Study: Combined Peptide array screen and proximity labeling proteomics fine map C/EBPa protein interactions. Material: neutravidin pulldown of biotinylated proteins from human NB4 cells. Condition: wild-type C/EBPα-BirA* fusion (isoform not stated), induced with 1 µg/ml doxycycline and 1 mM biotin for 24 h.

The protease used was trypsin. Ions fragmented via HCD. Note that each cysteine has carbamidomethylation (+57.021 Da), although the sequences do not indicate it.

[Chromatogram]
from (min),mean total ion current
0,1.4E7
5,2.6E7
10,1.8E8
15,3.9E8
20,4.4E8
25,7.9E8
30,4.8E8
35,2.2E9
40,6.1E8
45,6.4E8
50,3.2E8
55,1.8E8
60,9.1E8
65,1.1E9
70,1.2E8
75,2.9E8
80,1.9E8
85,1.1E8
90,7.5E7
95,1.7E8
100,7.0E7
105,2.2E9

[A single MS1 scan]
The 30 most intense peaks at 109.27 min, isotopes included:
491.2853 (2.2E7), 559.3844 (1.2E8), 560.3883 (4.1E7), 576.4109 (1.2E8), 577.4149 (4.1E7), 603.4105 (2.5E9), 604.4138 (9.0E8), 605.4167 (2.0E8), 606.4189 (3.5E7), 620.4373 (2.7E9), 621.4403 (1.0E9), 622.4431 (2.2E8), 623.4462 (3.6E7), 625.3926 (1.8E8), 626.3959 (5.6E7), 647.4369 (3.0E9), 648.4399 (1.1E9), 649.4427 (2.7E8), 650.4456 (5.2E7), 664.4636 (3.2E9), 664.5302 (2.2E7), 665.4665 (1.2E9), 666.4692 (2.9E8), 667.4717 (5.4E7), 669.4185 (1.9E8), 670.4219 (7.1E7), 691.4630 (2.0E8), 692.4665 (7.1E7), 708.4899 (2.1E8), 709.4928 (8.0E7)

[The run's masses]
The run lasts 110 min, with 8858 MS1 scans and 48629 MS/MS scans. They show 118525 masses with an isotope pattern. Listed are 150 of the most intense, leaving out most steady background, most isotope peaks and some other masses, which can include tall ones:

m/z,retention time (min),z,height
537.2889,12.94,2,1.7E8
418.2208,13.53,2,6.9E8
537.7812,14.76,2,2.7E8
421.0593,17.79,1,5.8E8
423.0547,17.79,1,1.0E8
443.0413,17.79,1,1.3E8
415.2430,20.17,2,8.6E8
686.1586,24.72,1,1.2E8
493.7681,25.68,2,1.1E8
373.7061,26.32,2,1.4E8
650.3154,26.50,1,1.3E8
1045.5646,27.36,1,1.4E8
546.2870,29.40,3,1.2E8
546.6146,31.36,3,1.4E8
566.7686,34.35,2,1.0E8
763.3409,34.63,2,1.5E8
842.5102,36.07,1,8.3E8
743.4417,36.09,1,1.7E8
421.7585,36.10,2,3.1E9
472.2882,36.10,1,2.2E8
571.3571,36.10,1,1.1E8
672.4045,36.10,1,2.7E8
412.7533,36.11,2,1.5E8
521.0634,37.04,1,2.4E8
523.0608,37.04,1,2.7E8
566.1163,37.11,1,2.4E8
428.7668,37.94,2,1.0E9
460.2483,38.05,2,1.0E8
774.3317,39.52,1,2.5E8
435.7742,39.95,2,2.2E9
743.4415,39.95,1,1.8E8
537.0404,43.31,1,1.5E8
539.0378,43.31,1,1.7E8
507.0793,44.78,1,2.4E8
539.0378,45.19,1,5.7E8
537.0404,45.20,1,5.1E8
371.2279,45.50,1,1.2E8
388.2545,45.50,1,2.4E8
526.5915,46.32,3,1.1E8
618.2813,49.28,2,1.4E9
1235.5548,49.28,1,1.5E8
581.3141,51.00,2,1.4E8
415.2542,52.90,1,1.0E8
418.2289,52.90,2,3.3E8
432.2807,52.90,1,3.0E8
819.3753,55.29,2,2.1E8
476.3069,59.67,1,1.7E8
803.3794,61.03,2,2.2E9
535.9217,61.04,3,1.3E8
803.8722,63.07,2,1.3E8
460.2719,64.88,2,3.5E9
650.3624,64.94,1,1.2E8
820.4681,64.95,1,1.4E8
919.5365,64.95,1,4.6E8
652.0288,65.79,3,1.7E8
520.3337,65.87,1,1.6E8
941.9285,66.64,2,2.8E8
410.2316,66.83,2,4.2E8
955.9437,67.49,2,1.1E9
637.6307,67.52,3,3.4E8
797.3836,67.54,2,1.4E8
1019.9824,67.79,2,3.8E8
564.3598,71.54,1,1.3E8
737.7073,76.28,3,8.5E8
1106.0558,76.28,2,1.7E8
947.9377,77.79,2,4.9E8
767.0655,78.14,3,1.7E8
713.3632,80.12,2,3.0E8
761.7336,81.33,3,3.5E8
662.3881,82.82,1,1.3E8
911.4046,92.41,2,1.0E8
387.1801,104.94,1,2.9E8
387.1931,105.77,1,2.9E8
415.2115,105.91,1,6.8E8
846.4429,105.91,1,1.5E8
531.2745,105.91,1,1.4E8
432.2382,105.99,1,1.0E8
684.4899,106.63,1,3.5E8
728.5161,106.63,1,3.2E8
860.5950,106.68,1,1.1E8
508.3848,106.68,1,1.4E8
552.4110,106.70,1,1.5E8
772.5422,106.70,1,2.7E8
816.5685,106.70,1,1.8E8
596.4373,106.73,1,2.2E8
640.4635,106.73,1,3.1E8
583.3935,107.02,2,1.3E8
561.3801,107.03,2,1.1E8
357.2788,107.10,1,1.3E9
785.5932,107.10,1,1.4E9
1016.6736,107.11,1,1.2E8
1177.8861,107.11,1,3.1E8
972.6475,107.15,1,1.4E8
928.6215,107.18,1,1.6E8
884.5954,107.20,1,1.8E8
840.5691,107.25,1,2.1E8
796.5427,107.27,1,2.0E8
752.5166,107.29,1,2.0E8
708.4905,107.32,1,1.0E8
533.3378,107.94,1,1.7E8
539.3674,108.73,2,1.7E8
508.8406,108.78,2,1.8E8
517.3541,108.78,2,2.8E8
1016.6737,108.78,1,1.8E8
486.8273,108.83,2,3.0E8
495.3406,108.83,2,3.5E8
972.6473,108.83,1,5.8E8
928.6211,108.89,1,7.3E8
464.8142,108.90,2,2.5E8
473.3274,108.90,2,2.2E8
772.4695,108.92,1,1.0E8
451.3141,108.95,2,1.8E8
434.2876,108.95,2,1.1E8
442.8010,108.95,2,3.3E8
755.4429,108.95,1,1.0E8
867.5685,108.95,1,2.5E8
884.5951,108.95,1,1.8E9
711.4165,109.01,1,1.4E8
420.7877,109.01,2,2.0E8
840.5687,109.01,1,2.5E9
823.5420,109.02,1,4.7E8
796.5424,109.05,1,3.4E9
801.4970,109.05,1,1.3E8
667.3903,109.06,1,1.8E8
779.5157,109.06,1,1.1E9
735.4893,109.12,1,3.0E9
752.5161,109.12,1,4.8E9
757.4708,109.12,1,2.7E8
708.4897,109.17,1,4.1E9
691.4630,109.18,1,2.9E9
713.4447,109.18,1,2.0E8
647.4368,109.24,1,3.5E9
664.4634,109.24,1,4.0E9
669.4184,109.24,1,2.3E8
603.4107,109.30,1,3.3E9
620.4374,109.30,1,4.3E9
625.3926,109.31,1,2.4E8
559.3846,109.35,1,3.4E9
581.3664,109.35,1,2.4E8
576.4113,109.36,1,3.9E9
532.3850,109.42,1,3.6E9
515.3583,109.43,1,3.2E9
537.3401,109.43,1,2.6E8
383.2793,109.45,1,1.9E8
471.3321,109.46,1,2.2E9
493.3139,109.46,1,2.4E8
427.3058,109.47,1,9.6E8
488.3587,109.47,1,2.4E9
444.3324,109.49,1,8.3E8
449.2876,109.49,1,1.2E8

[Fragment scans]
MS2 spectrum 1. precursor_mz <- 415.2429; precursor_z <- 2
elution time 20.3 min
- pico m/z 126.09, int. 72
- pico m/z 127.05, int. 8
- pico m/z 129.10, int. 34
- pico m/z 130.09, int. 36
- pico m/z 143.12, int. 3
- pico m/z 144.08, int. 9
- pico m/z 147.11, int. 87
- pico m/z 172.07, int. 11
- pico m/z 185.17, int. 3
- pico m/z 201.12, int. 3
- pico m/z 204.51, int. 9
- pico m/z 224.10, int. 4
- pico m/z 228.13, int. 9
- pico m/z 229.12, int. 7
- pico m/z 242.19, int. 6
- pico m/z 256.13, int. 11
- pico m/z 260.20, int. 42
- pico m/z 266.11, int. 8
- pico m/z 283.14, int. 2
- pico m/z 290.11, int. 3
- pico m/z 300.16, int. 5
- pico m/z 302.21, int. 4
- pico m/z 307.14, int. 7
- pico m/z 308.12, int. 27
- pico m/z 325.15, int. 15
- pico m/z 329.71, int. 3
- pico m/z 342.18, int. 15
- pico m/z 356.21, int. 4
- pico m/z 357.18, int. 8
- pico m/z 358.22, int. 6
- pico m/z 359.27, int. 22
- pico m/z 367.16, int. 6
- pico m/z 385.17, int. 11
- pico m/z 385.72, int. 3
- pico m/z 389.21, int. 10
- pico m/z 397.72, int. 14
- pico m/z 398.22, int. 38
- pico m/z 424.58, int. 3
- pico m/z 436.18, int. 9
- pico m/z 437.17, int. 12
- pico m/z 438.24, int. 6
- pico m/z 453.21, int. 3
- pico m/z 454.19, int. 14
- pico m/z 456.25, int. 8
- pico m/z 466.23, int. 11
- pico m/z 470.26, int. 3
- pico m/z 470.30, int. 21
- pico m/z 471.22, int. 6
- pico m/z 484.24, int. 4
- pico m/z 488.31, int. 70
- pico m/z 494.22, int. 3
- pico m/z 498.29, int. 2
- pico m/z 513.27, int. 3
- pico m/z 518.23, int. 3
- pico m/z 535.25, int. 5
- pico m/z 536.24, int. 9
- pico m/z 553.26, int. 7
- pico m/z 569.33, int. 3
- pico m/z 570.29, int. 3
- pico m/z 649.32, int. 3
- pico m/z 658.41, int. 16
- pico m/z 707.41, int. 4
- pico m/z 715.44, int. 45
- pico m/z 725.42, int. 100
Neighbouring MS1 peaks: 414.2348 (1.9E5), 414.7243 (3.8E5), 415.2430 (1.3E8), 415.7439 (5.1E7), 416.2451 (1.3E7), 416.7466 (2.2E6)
Top hit: QVNEVLK 0.95
Source protein: Hemicentin-1 (HMCN1, Q96RW7)
Assigned peaks: 129.10 -> y1-H2O+, 130.09 -> y1-NH3+, 147.11 -> y1+, 228.13 -> b2+, 242.19 -> y2-H2O+, 260.20 -> y2+, 325.15 -> b3-NH3+, 342.18 -> b3+, 359.27 -> y3+, 453.21 -> b4-H2O+, 454.19 -> b4-NH3+, 456.25 -> int(NEVL), 470.30 -> y4-H2O+, 471.22 -> b4+, 488.31 -> y4+, 553.26 -> b5-NH3+, 570.29 -> b5+

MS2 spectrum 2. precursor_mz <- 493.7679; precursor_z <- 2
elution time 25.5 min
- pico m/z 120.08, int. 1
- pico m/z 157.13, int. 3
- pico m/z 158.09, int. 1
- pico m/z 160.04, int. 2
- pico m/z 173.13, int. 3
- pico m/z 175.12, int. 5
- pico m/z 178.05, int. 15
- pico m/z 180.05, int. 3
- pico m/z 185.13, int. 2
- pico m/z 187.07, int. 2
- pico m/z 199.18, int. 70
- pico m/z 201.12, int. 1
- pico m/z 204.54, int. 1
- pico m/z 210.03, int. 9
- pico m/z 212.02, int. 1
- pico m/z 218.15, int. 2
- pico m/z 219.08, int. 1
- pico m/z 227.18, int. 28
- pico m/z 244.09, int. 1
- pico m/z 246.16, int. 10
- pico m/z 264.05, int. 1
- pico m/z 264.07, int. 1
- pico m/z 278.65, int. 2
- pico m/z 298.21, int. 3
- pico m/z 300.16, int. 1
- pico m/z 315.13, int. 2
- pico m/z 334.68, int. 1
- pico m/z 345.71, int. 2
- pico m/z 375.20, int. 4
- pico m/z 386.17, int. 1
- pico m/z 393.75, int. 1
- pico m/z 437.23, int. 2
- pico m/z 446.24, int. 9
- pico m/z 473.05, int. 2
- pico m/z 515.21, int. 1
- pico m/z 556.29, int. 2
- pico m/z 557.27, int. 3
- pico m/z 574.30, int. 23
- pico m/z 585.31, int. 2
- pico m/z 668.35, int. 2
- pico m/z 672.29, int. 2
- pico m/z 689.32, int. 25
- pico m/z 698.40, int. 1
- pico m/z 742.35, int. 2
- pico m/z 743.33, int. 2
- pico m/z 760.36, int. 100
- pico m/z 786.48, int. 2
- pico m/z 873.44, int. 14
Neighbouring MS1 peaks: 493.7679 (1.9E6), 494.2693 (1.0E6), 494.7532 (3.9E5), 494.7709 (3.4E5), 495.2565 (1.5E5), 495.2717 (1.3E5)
Top hit: LLADQAEAR 0.99
Source protein: Large ribosomal subunit protein eL19 (RPL19, P84098)
Assigned peaks: 157.13 -> int(LA-CO), 158.09 -> y1-NH3+, 175.12 -> y1+, 185.13 -> int(LA), 187.07 -> int(AD), 199.18 -> a2+, 227.18 -> b2+, 244.09 -> int(DQ), 246.16 -> y2+, 278.65 -> y5-H2O++, 298.21 -> b3+, 300.16 -> int(LAD), 315.13 -> int(ADQ), 375.20 -> y3+, 386.17 -> int(ADQA), 437.23 -> y8++, 446.24 -> y4+, 556.29 -> y5-H2O+, 557.27 -> y5-NH3+, 574.30 -> y5+, 672.29 -> y6-NH3+, 689.32 -> y6+, 742.35 -> y7-H2O+, 743.33 -> y7-NH3+, 760.36 -> y7+, 873.44 -> y8+

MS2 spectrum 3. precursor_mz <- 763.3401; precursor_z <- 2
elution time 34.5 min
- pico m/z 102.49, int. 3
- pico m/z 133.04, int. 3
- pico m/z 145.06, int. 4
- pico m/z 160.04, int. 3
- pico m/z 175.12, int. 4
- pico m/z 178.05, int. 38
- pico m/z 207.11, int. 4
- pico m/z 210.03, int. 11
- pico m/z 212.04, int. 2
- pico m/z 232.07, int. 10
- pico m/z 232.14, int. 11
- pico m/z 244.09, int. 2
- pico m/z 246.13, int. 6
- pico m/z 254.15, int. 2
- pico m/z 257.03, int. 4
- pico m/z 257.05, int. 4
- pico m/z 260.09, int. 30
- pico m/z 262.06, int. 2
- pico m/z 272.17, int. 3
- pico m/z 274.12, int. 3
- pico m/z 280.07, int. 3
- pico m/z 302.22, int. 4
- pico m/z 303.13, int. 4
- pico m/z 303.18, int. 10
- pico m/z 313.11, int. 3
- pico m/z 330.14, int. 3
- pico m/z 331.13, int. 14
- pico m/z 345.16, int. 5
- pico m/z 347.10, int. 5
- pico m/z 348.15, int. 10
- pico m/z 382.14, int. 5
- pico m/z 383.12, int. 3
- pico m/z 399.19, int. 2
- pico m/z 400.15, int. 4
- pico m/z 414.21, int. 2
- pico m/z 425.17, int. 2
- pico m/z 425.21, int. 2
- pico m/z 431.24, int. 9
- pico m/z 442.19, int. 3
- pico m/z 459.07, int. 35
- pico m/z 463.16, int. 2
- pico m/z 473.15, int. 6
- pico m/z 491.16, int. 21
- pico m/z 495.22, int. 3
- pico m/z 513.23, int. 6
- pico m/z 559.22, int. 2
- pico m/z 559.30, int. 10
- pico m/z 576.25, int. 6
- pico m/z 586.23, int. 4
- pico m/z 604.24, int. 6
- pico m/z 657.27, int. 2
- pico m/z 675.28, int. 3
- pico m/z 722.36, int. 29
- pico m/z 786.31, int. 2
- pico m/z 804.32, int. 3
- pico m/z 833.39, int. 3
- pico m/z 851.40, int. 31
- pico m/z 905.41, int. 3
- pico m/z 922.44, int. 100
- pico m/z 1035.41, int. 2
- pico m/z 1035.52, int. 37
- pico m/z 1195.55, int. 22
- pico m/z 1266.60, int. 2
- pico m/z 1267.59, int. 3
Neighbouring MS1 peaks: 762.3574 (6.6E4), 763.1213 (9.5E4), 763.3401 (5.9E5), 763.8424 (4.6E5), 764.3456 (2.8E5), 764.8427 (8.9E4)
Top hit: SGDACIAEYQQAGR 0.99
Source protein: Bifunctional ligase/repressor BirA (birA, P06709, Escherichia coli), a common contaminant
Assigned peaks: 133.04 -> imm. C(cam), 145.06 -> b2+, 175.12 -> y1+, 232.07 -> int(AC), 232.14 -> y2+, 244.09 -> int(GDA), 246.13 -> int(CI-CO), 260.09 -> b3+, 274.12 -> int(CI), 303.13 -> a4+, 303.18 -> y3+, 313.11 -> b4-H2O+, 331.13 -> b4+, 345.16 -> int(ACI), 347.10 -> int(DAC), 414.21 -> y4-NH3+, 431.24 -> y4+, 463.16 -> a5+, 473.15 -> b5-H2O+, 491.16 -> b5+, 559.30 -> y5+, 576.25 -> a6+, 586.23 -> b6-H2O+, 604.24 -> b6+, 657.27 -> b7-H2O+, 675.28 -> b7+, 722.36 -> y6+, 786.31 -> b8-H2O+, 804.32 -> b8+, 833.39 -> y7-H2O+, 851.40 -> y7+, 905.41 -> y8-NH3+, 922.44 -> y8+, 1035.52 -> y9+, 1195.55 -> y10+

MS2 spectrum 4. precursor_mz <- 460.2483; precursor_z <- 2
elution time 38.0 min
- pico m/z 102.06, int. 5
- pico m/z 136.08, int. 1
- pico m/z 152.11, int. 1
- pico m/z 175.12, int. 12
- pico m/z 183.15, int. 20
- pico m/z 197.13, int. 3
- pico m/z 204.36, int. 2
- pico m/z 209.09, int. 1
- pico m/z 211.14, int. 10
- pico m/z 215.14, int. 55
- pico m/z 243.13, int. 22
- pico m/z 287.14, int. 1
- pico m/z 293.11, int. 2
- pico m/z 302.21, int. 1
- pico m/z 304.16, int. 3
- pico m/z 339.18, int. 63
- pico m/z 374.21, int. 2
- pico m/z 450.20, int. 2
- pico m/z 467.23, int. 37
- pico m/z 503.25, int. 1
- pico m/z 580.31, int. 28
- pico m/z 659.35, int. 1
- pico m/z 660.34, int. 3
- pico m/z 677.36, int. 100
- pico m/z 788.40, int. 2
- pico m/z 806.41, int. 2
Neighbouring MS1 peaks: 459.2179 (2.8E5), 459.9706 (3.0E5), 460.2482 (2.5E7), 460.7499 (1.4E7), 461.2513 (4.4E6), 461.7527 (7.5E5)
Top hit: LEPLYER 0.99
Source protein: CCAAT/enhancer-binding protein alpha (CEBPA, P49715)
Assigned peaks: 102.06 -> imm. E, 136.08 -> imm. Y, 175.12 -> y1+, 183.15 -> int(PL-CO), 211.14 -> int(PL), 215.14 -> a2+, 243.13 -> b2+, 287.14 -> y2-NH3+, 293.11 -> int(YE), 304.16 -> y2+, 339.18 -> y5++, 374.21 -> int(PLY), 450.20 -> y3-NH3+, 467.23 -> y3+, 503.25 -> int(EPLY), 580.31 -> y4+, 659.35 -> y5-H2O+, 660.34 -> y5-NH3+, 677.36 -> y5+, 788.40 -> y6-H2O+, 806.41 -> y6+

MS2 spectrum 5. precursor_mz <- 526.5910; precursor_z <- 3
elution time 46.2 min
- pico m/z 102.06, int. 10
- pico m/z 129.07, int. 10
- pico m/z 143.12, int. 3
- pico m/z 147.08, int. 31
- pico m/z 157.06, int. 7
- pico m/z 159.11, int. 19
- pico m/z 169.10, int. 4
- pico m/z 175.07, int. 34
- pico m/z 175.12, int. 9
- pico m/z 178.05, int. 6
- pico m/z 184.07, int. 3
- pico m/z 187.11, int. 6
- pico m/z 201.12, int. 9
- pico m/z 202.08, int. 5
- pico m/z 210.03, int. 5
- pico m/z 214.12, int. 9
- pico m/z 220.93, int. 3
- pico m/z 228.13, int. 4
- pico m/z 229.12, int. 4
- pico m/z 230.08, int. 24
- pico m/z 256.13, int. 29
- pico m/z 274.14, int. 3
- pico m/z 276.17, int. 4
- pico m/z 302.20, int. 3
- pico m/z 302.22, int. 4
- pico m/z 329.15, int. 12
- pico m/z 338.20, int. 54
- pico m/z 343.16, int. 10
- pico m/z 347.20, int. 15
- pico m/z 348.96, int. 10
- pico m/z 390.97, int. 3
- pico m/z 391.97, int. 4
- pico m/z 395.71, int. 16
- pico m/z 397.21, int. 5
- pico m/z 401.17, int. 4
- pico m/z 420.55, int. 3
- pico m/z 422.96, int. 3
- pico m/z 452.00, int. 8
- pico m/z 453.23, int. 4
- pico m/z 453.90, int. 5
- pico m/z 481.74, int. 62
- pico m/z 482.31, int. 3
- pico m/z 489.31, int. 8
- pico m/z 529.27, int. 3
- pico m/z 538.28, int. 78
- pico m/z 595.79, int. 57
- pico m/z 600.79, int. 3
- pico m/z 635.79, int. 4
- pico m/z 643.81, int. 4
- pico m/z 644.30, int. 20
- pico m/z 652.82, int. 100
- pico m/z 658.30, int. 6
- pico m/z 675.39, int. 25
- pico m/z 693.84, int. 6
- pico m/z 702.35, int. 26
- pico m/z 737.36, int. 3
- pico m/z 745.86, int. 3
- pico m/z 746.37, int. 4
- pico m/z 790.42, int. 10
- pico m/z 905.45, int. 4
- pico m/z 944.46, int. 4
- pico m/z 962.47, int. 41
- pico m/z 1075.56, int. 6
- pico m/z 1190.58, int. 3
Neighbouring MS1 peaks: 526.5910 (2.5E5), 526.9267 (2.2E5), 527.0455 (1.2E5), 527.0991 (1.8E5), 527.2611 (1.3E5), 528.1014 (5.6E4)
Top hit: SSVNDIGDDWK[Methyl]ATR 0.90
Source protein: Avidin (AVD, P02701, Gallus gallus), a common contaminant
Assigned peaks: 147.08 -> a2+, 157.06 -> b2-H2O+, 159.11 -> int(SV-CO), 169.10 -> int(SV-H2O), 175.07 -> b2+, 175.12 -> y1+, 187.11 -> int(SV), 201.12 -> int(DI-CO), 202.08 -> int(ND-CO), 214.12 -> int(VN), 229.12 -> int(DI), 230.08 -> int(ND), 256.13 -> b3-H2O+, 274.14 -> b3+, 276.17 -> y2+, 329.15 -> int(VND), 338.20 -> y5++, 343.16 -> int(NDI), 347.20 -> y3+, 395.71 -> y6++, 401.17 -> int(DIGD), 453.23 -> y7++, 481.74 -> y8++, 489.31 -> y4+, 529.27 -> y9-H2O++, 538.28 -> y9++, 595.79 -> y10++, 643.81 -> y11-H2O++, 644.30 -> y11-NH3++, 652.82 -> y11++, 675.39 -> y5+, 693.84 -> y12-NH3++, 702.35 -> y12++, 737.36 -> y13-NH3++, 745.86 -> y13++, 746.37 -> y13++ isotope, 790.42 -> y6+, 905.45 -> y7+, 944.46 -> y8-H2O+, 962.47 -> y8+, 1075.56 -> y9+, 1190.58 -> y10+

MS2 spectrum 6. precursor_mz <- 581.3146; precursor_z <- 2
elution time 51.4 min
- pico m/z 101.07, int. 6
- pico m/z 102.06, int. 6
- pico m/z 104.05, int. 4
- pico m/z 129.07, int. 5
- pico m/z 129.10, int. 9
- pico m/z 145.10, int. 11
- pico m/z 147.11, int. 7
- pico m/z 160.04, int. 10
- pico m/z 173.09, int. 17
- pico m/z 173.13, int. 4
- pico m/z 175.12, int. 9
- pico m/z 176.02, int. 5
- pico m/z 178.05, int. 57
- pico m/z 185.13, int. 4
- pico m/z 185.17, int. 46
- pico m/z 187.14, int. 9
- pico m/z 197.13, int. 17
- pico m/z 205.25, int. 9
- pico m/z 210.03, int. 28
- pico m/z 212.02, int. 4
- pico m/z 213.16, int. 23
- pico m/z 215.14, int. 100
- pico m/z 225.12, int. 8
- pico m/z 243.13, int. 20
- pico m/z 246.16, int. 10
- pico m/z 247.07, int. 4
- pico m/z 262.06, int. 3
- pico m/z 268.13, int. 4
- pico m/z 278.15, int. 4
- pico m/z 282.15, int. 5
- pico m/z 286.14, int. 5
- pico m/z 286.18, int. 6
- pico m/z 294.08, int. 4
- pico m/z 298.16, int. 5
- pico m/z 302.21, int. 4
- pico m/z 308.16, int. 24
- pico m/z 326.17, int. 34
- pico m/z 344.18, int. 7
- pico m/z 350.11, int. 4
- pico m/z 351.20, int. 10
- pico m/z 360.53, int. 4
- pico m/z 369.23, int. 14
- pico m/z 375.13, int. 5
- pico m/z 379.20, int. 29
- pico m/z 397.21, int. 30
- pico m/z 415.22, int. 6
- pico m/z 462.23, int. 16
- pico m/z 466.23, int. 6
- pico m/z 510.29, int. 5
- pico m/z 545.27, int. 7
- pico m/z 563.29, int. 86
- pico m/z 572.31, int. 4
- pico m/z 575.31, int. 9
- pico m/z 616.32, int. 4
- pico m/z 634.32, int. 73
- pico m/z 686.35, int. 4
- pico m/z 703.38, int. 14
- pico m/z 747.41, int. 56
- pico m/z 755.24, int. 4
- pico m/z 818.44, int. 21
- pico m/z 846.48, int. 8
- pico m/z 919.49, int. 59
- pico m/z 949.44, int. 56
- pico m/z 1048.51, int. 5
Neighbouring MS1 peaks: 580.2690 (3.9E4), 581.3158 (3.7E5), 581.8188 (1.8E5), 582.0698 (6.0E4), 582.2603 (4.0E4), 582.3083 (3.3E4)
Top hit: EITALAPSTMK 0.99
Source protein: Actin, cytoplasmic 1 (ACTB, P60709) (or a close relative)
Assigned peaks: 102.06 -> a1+, 104.05 -> imm. M, 129.10 -> y1-H2O+, 145.10 -> int(TA-CO), 147.11 -> y1+, 173.09 -> int(TA), 185.13 -> int(AL), 215.14 -> a2+, 225.12 -> b2-H2O+, 243.13 -> b2+, 268.13 -> int(PST-H2O), 278.15 -> y2+, 282.15 -> y5++, 286.14 -> int(PST), 286.18 -> int(ITA), 326.17 -> b3-H2O+, 344.18 -> b3+, 379.20 -> y3+, 397.21 -> b4-H2O+, 415.22 -> b4+, 466.23 -> y4+, 510.29 -> b5-H2O+, 545.27 -> y5-H2O+, 563.29 -> y5+, 572.31 -> p-H2O++, 616.32 -> y6-H2O+, 634.32 -> y6+, 747.41 -> y7+, 818.44 -> y8+, 919.49 -> y9+
Further peaks fit a co-eluting peptide: LVMDQISEAR, 2+, precursor 581.30. Ions: 175.12 -> y1+, 213.16 -> b2+, 246.16 -> y2+, 462.23 -> y4+, 575.31 -> y5+, 703.38 -> y6+, 949.44 -> y8+, 1048.51 -> y9+

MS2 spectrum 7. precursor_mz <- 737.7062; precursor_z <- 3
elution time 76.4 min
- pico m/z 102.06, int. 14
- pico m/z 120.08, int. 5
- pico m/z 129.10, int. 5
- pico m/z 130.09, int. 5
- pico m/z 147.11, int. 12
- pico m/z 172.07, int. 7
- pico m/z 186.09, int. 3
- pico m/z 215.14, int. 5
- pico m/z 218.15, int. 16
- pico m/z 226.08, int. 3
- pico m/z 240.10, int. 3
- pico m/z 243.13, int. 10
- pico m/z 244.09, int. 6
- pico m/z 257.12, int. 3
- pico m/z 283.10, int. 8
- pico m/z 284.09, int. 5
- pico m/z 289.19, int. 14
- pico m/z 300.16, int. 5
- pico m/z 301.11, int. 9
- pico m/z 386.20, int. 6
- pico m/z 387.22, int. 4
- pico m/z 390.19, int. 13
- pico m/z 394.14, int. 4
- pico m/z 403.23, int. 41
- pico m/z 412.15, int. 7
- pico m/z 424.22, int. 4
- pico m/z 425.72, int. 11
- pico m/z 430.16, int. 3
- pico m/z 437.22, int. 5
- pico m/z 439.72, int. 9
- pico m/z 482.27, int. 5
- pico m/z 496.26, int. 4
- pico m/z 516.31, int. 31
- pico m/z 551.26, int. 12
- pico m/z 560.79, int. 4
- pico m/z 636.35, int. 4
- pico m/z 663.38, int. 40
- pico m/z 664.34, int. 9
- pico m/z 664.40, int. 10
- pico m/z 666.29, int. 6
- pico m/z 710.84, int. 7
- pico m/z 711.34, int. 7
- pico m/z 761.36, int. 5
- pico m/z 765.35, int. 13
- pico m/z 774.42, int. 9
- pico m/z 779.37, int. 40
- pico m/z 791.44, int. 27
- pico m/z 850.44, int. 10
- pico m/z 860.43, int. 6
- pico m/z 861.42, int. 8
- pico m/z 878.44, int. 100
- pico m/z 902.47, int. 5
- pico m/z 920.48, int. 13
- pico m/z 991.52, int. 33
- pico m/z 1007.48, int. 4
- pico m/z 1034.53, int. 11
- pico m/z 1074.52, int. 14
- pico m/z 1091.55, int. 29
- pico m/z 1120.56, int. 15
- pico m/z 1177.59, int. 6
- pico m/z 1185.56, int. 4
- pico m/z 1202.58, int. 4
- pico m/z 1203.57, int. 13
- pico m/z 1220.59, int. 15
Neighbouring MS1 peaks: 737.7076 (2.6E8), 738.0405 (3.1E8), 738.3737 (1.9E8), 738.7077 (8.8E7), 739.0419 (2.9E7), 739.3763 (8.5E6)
Top hit: LGEHNIDVLEGNEQFINAAK 0.99
Source protein: Trypsin (P00761, Sus scrofa), a common contaminant
Assigned peaks: 102.06 -> imm. E, 120.08 -> imm. F, 129.10 -> y1-H2O+, 130.09 -> y1-NH3+, 147.11 -> y1+, 172.07 -> int(GN), 186.09 -> int(NA), 215.14 -> int(LE-CO), 218.15 -> y2+, 226.08 -> int(NE-H2O), 243.13 -> int(LE), 244.09 -> int(NE), 257.12 -> int(NAA), 283.10 -> int(EGN-H2O), 289.19 -> y3+, 300.16 -> b3+, 301.11 -> int(EGN), 386.20 -> y4-NH3+, 390.19 -> b7++, 403.23 -> y4+, 430.16 -> int(EGNE), 437.22 -> b4+, 439.72 -> b8++, 496.26 -> b9++, 516.31 -> y5+, 551.26 -> b5+, 560.79 -> b10++, 636.35 -> a6+, 663.38 -> y6+, 664.34 -> b6+, 710.84 -> b13++, 711.34 -> b13++ isotope, 761.36 -> b7-H2O+, 774.42 -> y7-NH3+, 779.37 -> b7+, 791.44 -> y7+, 850.44 -> a8+, 860.43 -> b8-H2O+, 861.42 -> b8-NH3+, 878.44 -> b8+, 902.47 -> y8-H2O+, 920.48 -> y8+, 991.52 -> b9+, 1034.53 -> y9+, 1074.52 -> y10-NH3+, 1091.55 -> y10+, 1120.56 -> b10+, 1177.59 -> b11+, 1202.58 -> y11-H2O+, 1203.57 -> y11-NH3+, 1220.59 -> y11+

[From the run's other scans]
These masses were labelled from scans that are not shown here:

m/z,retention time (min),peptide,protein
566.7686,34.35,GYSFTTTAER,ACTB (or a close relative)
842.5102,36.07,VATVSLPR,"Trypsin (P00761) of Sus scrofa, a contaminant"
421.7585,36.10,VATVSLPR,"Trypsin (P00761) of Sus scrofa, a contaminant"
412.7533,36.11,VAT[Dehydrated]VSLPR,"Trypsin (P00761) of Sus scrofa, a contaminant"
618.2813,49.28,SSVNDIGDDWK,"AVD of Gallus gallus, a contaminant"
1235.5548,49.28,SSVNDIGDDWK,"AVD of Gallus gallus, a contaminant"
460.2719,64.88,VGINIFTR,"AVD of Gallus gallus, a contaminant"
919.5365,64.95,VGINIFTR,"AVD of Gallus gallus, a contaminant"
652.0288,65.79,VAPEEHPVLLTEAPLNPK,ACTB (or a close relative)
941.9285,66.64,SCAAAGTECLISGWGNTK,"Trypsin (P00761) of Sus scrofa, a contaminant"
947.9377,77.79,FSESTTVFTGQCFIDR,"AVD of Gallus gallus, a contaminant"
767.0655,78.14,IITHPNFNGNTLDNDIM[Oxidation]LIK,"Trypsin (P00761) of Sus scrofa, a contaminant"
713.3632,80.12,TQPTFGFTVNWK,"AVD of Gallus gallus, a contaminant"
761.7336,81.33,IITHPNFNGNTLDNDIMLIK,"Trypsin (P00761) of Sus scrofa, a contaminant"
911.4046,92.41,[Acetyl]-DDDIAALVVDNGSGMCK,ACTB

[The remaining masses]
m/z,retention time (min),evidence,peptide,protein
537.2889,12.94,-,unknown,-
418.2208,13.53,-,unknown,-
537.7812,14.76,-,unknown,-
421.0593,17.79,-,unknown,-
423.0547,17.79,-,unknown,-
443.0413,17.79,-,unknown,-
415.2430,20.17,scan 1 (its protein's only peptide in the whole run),QVNEVLK,HMCN1 (rests on one peptide)
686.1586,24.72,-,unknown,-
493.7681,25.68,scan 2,LLADQAEAR,RPL19
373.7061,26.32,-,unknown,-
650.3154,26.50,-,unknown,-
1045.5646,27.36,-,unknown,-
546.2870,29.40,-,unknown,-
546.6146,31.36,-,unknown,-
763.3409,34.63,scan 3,SGDACIAEYQQAGR,"birA of Escherichia coli, a contaminant"
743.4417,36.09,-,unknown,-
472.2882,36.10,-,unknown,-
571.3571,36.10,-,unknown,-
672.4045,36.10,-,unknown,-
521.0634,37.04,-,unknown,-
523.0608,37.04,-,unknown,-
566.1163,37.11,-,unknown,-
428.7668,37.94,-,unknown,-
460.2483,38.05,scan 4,LEPLYER,CEBPA
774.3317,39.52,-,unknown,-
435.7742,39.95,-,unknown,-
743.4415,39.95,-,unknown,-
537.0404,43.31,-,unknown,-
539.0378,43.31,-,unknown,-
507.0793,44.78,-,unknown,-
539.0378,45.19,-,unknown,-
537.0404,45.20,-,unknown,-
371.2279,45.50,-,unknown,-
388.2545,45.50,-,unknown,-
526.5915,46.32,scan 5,SSVNDIGDDWK[Methyl]ATR,"AVD of Gallus gallus, a contaminant"
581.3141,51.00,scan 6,EITALAPSTMK,ACTB (or a close relative)
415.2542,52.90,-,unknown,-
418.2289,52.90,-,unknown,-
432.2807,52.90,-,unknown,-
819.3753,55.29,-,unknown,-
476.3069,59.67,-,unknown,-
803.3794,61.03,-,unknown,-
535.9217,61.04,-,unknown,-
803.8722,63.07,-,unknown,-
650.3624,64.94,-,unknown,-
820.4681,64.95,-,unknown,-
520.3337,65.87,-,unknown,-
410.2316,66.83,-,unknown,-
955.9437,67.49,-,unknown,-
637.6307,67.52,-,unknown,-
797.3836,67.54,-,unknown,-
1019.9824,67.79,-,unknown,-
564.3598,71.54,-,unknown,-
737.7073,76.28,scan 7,LGEHNIDVLEGNEQFINAAK,"Trypsin (P00761) of Sus scrofa, a contaminant"
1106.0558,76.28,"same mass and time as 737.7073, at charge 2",LGEHNIDVLEGNEQFINAAK,"Trypsin (P00761) of Sus scrofa, a contaminant"
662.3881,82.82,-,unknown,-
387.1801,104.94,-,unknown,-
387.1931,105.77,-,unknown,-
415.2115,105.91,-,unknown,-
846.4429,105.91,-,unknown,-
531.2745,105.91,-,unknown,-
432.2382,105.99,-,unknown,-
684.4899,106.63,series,"likely an ethoxylated polymer, one of a series 44.026 Da apart in neutral mass",-
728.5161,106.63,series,"likely an ethoxylated polymer, one of a series 44.026 Da apart in neutral mass",-
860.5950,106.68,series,"likely an ethoxylated polymer, one of a series 44.026 Da apart in neutral mass",-
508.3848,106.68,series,"likely an ethoxylated polymer, one of a series 44.026 Da apart in neutral mass",-
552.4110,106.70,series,"likely an ethoxylated polymer, one of a series 44.026 Da apart in neutral mass",-
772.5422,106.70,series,"likely an ethoxylated polymer, one of a series 44.026 Da apart in neutral mass",-
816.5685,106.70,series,"likely an ethoxylated polymer, one of a series 44.026 Da apart in neutral mass",-
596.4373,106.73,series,"likely an ethoxylated polymer, one of a series 44.026 Da apart in neutral mass",-
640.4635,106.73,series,"likely an ethoxylated polymer, one of a series 44.026 Da apart in neutral mass",-
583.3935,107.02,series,"likely an ethoxylated polymer, one of a series 44.026 Da apart in neutral mass",-
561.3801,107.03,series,"likely an ethoxylated polymer, one of a series 44.026 Da apart in neutral mass",-
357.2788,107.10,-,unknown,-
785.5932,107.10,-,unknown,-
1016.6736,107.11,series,"likely an ethoxylated polymer, one of a series 44.026 Da apart in neutral mass",-
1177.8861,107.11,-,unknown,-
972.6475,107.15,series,"likely an ethoxylated polymer, one of a series 44.026 Da apart in neutral mass",-
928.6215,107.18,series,"likely an ethoxylated polymer, one of a series 44.026 Da apart in neutral mass",-
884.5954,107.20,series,"likely an ethoxylated polymer, one of a series 44.026 Da apart in neutral mass",-
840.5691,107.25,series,"likely an ethoxylated polymer, one of a series 44.026 Da apart in neutral mass",-
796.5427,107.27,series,"likely an ethoxylated polymer, one of a series 44.026 Da apart in neutral mass",-
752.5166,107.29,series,"likely an ethoxylated polymer, one of a series 44.026 Da apart in neutral mass",-
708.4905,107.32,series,"likely an ethoxylated polymer, one of a series 44.026 Da apart in neutral mass",-
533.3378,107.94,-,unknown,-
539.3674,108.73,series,"likely an ethoxylated polymer, one of a series 44.026 Da apart in neutral mass",-
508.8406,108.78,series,"likely an ethoxylated polymer, one of a series 44.026 Da apart in neutral mass",-
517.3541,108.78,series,"likely an ethoxylated polymer, one of a series 44.026 Da apart in neutral mass",-
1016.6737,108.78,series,"likely an ethoxylated polymer, one of a series 44.026 Da apart in neutral mass",-
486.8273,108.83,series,"likely an ethoxylated polymer, one of a series 44.026 Da apart in neutral mass",-
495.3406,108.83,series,"likely an ethoxylated polymer, one of a series 44.026 Da apart in neutral mass",-
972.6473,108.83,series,"likely an ethoxylated polymer, one of a series 44.026 Da apart in neutral mass",-
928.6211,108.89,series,"likely an ethoxylated polymer, one of a series 44.026 Da apart in neutral mass",-
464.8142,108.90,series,"likely an ethoxylated polymer, one of a series 44.026 Da apart in neutral mass",-
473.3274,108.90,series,"likely an ethoxylated polymer, one of a series 44.026 Da apart in neutral mass",-
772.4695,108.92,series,"likely an ethoxylated polymer, one of a series 44.026 Da apart in neutral mass",-
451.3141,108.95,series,"likely an ethoxylated polymer, one of a series 44.026 Da apart in neutral mass",-
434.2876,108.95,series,"likely an ethoxylated polymer, one of a series 44.026 Da apart in neutral mass",-
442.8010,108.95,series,"likely an ethoxylated polymer, one of a series 44.026 Da apart in neutral mass",-
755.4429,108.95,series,"likely an ethoxylated polymer, one of a series 44.026 Da apart in neutral mass",-
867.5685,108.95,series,"likely an ethoxylated polymer, one of a series 44.026 Da apart in neutral mass",-
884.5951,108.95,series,"likely an ethoxylated polymer, one of a series 44.026 Da apart in neutral mass",-
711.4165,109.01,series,"likely an ethoxylated polymer, one of a series 44.026 Da apart in neutral mass",-
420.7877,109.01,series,"likely an ethoxylated polymer, one of a series 44.026 Da apart in neutral mass",-
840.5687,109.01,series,"likely an ethoxylated polymer, one of a series 44.026 Da apart in neutral mass",-
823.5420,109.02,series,"likely an ethoxylated polymer, one of a series 44.026 Da apart in neutral mass",-
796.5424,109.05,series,"likely an ethoxylated polymer, one of a series 44.026 Da apart in neutral mass",-
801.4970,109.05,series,"likely an ethoxylated polymer, one of a series 44.026 Da apart in neutral mass",-
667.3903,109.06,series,"likely an ethoxylated polymer, one of a series 44.026 Da apart in neutral mass",-
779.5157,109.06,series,"likely an ethoxylated polymer, one of a series 44.026 Da apart in neutral mass",-
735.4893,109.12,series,"likely an ethoxylated polymer, one of a series 44.026 Da apart in neutral mass",-
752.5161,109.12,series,"likely an ethoxylated polymer, one of a series 44.026 Da apart in neutral mass",-
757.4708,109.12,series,"likely an ethoxylated polymer, one of a series 44.026 Da apart in neutral mass",-
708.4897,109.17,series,"likely an ethoxylated polymer, one of a series 44.026 Da apart in neutral mass",-
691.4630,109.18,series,"likely an ethoxylated polymer, one of a series 44.026 Da apart in neutral mass",-
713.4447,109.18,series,"likely an ethoxylated polymer, one of a series 44.026 Da apart in neutral mass",-
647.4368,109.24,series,"likely an ethoxylated polymer, one of a series 44.026 Da apart in neutral mass",-
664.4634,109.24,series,"likely an ethoxylated polymer, one of a series 44.026 Da apart in neutral mass",-
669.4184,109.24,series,"likely an ethoxylated polymer, one of a series 44.026 Da apart in neutral mass",-
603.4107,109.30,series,"likely an ethoxylated polymer, one of a series 44.026 Da apart in neutral mass",-
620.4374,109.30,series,"likely an ethoxylated polymer, one of a series 44.026 Da apart in neutral mass",-
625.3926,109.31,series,"likely an ethoxylated polymer, one of a series 44.026 Da apart in neutral mass",-
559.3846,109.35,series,"likely an ethoxylated polymer, one of a series 44.026 Da apart in neutral mass",-
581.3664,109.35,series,"likely an ethoxylated polymer, one of a series 44.026 Da apart in neutral mass",-
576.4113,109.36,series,"likely an ethoxylated polymer, one of a series 44.026 Da apart in neutral mass",-
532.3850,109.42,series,"likely an ethoxylated polymer, one of a series 44.026 Da apart in neutral mass",-
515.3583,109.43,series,"likely an ethoxylated polymer, one of a series 44.026 Da apart in neutral mass",-
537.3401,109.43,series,"likely an ethoxylated polymer, one of a series 44.026 Da apart in neutral mass",-
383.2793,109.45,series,"likely an ethoxylated polymer, one of a series 44.026 Da apart in neutral mass",-
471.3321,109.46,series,"likely an ethoxylated polymer, one of a series 44.026 Da apart in neutral mass",-
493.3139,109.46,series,"likely an ethoxylated polymer, one of a series 44.026 Da apart in neutral mass",-
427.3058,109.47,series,"likely an ethoxylated polymer, one of a series 44.026 Da apart in neutral mass",-
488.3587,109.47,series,"likely an ethoxylated polymer, one of a series 44.026 Da apart in neutral mass",-
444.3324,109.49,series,"likely an ethoxylated polymer, one of a series 44.026 Da apart in neutral mass",-
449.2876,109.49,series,"likely an ethoxylated polymer, one of a series 44.026 Da apart in neutral mass",-

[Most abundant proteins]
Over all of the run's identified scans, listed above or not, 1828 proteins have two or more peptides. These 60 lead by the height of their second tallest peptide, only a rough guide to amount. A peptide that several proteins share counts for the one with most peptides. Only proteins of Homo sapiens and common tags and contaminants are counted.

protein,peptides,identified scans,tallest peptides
"Trypsin (P00761, Sus scrofa), a common contaminant",47,153,3.1E9 1.9E9 8.5E8
"Avidin (AVD, P02701, Gallus gallus), a common contaminant",62,273,3.5E9 1.4E9 4.9E8
"Actin, cytoplasmic 1 (ACTB, P60709)",50,112,7.1E8 1.7E8 1.6E8
"CCAAT/enhancer-binding protein alpha (CEBPA, P49715)",21,38,1.0E8 8.3E7 6.4E7
"60 kDa heat shock protein, mitochondrial (HSPD1, P10809)",57,96,9.4E7 6.6E7 3.9E7
"Keratin, type II cytoskeletal 1 (KRT1, P04264), a common contaminant",60,101,1.0E8 5.5E7 5.2E7
"Keratin, type I cytoskeletal 10 (KRT10, P13645), a common contaminant",45,63,9.1E7 5.0E7 4.6E7
"Lysozyme C (LYZ, P00698, Gallus gallus), a common contaminant",22,55,7.0E7 4.9E7 4.8E7
"Large ribosomal subunit protein eL19 (RPL19, P84098)",14,24,1.1E8 4.8E7 1.9E7
"Large ribosomal subunit protein uL4 (RPL4, P36578)",38,53,7.5E7 4.2E7 1.6E7
"Elongation factor 1-alpha 1 (EEF1A1, P68104) (or a close relative)",31,39,1.0E8 4.1E7 3.0E7
"Large ribosomal subunit protein uL30 (RPL7, P18124)",30,39,4.1E7 3.4E7 2.5E7
"Myosin-9 (MYH9, P35579)",210,378,5.6E7 3.3E7 3.3E7
"Small ribosomal subunit protein uS7 (RPS5, P46782)",17,23,4.3E7 3.3E7 2.3E7
"Tubulin beta chain (TUBB, P07437)",37,75,4.4E7 3.1E7 2.0E7
"Myosin light polypeptide 6 (MYL6, P60660)",16,23,3.5E7 3.0E7 2.6E7
"Protein-L-isoaspartate(D-aspartate) O-methyltransferase (PCMT1, P22061)",31,48,6.2E7 2.9E7 2.5E7
"Histone H2B type 1-D (H2BC5, P58876) (or a close relative)",10,15,3.4E7 2.8E7 2.5E7
"CCAAT/enhancer-binding protein epsilon (CEBPE, Q15744)",25,31,2.8E7 2.7E7 1.9E7
"Keratin, type I cytoskeletal 9 (KRT9, P35527), a common contaminant",28,41,3.2E7 2.6E7 2.4E7
"Pyruvate carboxylase, mitochondrial (PC, P11498)",58,88,3.1E7 2.5E7 1.7E7
"Bifunctional ligase/repressor BirA (birA, P06709, Escherichia coli), a common contaminant",39,71,1.5E8 2.4E7 2.2E7
"Heterogeneous nuclear ribonucleoproteins A2/B1 (HNRNPA2B1, P22626)",33,47,2.4E7 2.0E7 1.2E7
"Large ribosomal subunit protein eL28 (RPL28, P46779)",16,20,2.1E7 1.9E7 1.6E7
"GTP-binding nuclear protein Ran (RAN, P62826)",15,18,2.2E7 1.9E7 1.2E7
"Histone H3.1 (H3C1, P68431) (or a close relative)",9,10,3.5E7 1.8E7 1.8E7
"Histone H2A type 1-B/E (H2AC4, P04908) (or a close relative)",5,8,2.0E7 1.8E7 6.1E6
"Large ribosomal subunit protein eL18 (RPL18, Q07020)",9,13,2.5E7 1.7E7 1.3E7
"Heat shock protein HSP 90-beta (HSP90AB1, P08238)",44,56,1.7E7 1.6E7 1.0E7
"Tubulin alpha-1B chain (TUBA1B, P68363) (or a close relative)",33,48,1.6E7 1.5E7 1.2E7
"Heat shock cognate 71 kDa protein (HSPA8, P11142)",40,52,1.9E7 1.4E7 1.3E7
"Poly(rC)-binding protein 1 (PCBP1, Q15365)",14,24,1.6E7 1.4E7 8.3E6
"Keratin, type II cytoskeletal 5 (KRT5, P13647), a common contaminant",32,39,1.4E7 1.3E7 1.2E7
"Methylcrotonoyl-CoA carboxylase beta chain, mitochondrial (MCCC2, Q9HCC0)",30,47,1.7E7 1.2E7 1.1E7
"Keratin, type II cytoskeletal 2 epidermal (KRT2, P35908), a common contaminant",34,39,2.9E7 1.2E7 1.2E7
"Cofilin-1 (CFL1, P23528)",17,23,1.5E7 1.2E7 9.2E6
"Probable JmjC domain-containing histone demethylation protein 2C (JMJD1C, Q15652)",57,63,1.4E7 1.1E7 5.1E6
"Methylcrotonoyl-CoA carboxylase subunit alpha, mitochondrial (MCCC1, Q96RQ3)",38,55,1.2E7 1.1E7 7.5E6
"ADP/ATP translocase 2 (SLC25A5, P05141)",19,28,3.8E7 1.1E7 9.1E6
"Alpha-enolase (ENO1, P06733)",30,38,2.4E7 1.0E7 8.8E6
"Dachshund homolog 1 (DACH1, Q9UI36)",21,29,1.1E7 1.0E7 1.0E7
"Large ribosomal subunit protein uL13 (RPL13A, P40429)",16,21,1.3E7 1.0E7 5.8E6
"PEST proteolytic signal-containing nuclear protein (PCNP, Q8WW12)",11,13,1.2E7 1.0E7 9.3E6
"DNA-binding protein Ikaros (IKZF1, Q13422)",20,31,1.4E7 9.8E6 9.4E6
"Small ribosomal subunit protein eS6 (RPS6, P62753)",16,25,1.2E7 9.8E6 6.4E6
"Histone H4 (H4C1, P62805)",13,21,3.5E7 9.7E6 6.6E6
"Small ribosomal subunit protein uS5 (RPS2, P15880)",17,20,1.1E7 9.6E6 7.0E6
"Large ribosomal subunit protein eL32 (RPL32, P62910)",12,20,1.6E7 9.4E6 7.8E6
"Large ribosomal subunit protein uL29 (RPL35, P42766)",10,15,1.4E7 9.2E6 2.7E6
"Nucleophosmin (NPM1, P06748)",14,23,2.5E7 9.1E6 7.1E6
"Small ribosomal subunit protein eS8 (RPS8, P62241)",22,28,9.2E6 8.9E6 7.3E6
"Large ribosomal subunit protein uL5 (RPL11, P62913)",9,10,1.2E7 8.8E6 6.8E6
"Small ribosomal subunit protein uS4 (RPS9, P46781)",18,20,1.6E7 8.7E6 5.8E6
"Large ribosomal subunit protein uL16 (RPL10, P27635)",19,22,1.2E7 8.6E6 3.8E6
"Heterogeneous nuclear ribonucleoprotein A1 (HNRNPA1, P09651)",19,23,1.0E7 8.4E6 7.0E6
"Large ribosomal subunit protein uL3 (RPL3, P39023)",39,49,1.3E7 8.0E6 7.3E6
"Heterogeneous nuclear ribonucleoprotein M (HNRNPM, P52272)",44,63,1.3E7 7.8E6 5.0E6
"Large ribosomal subunit protein eL8 (RPL7A, P62424)",21,24,1.0E7 7.7E6 4.0E6
"Large ribosomal subunit protein uL2 (RPL8, P62917)",13,17,1.1E7 7.7E6 6.5E6
"Heat shock protein beta-1 (HSPB1, P04792)",16,22,8.8E6 7.6E6 4.5E6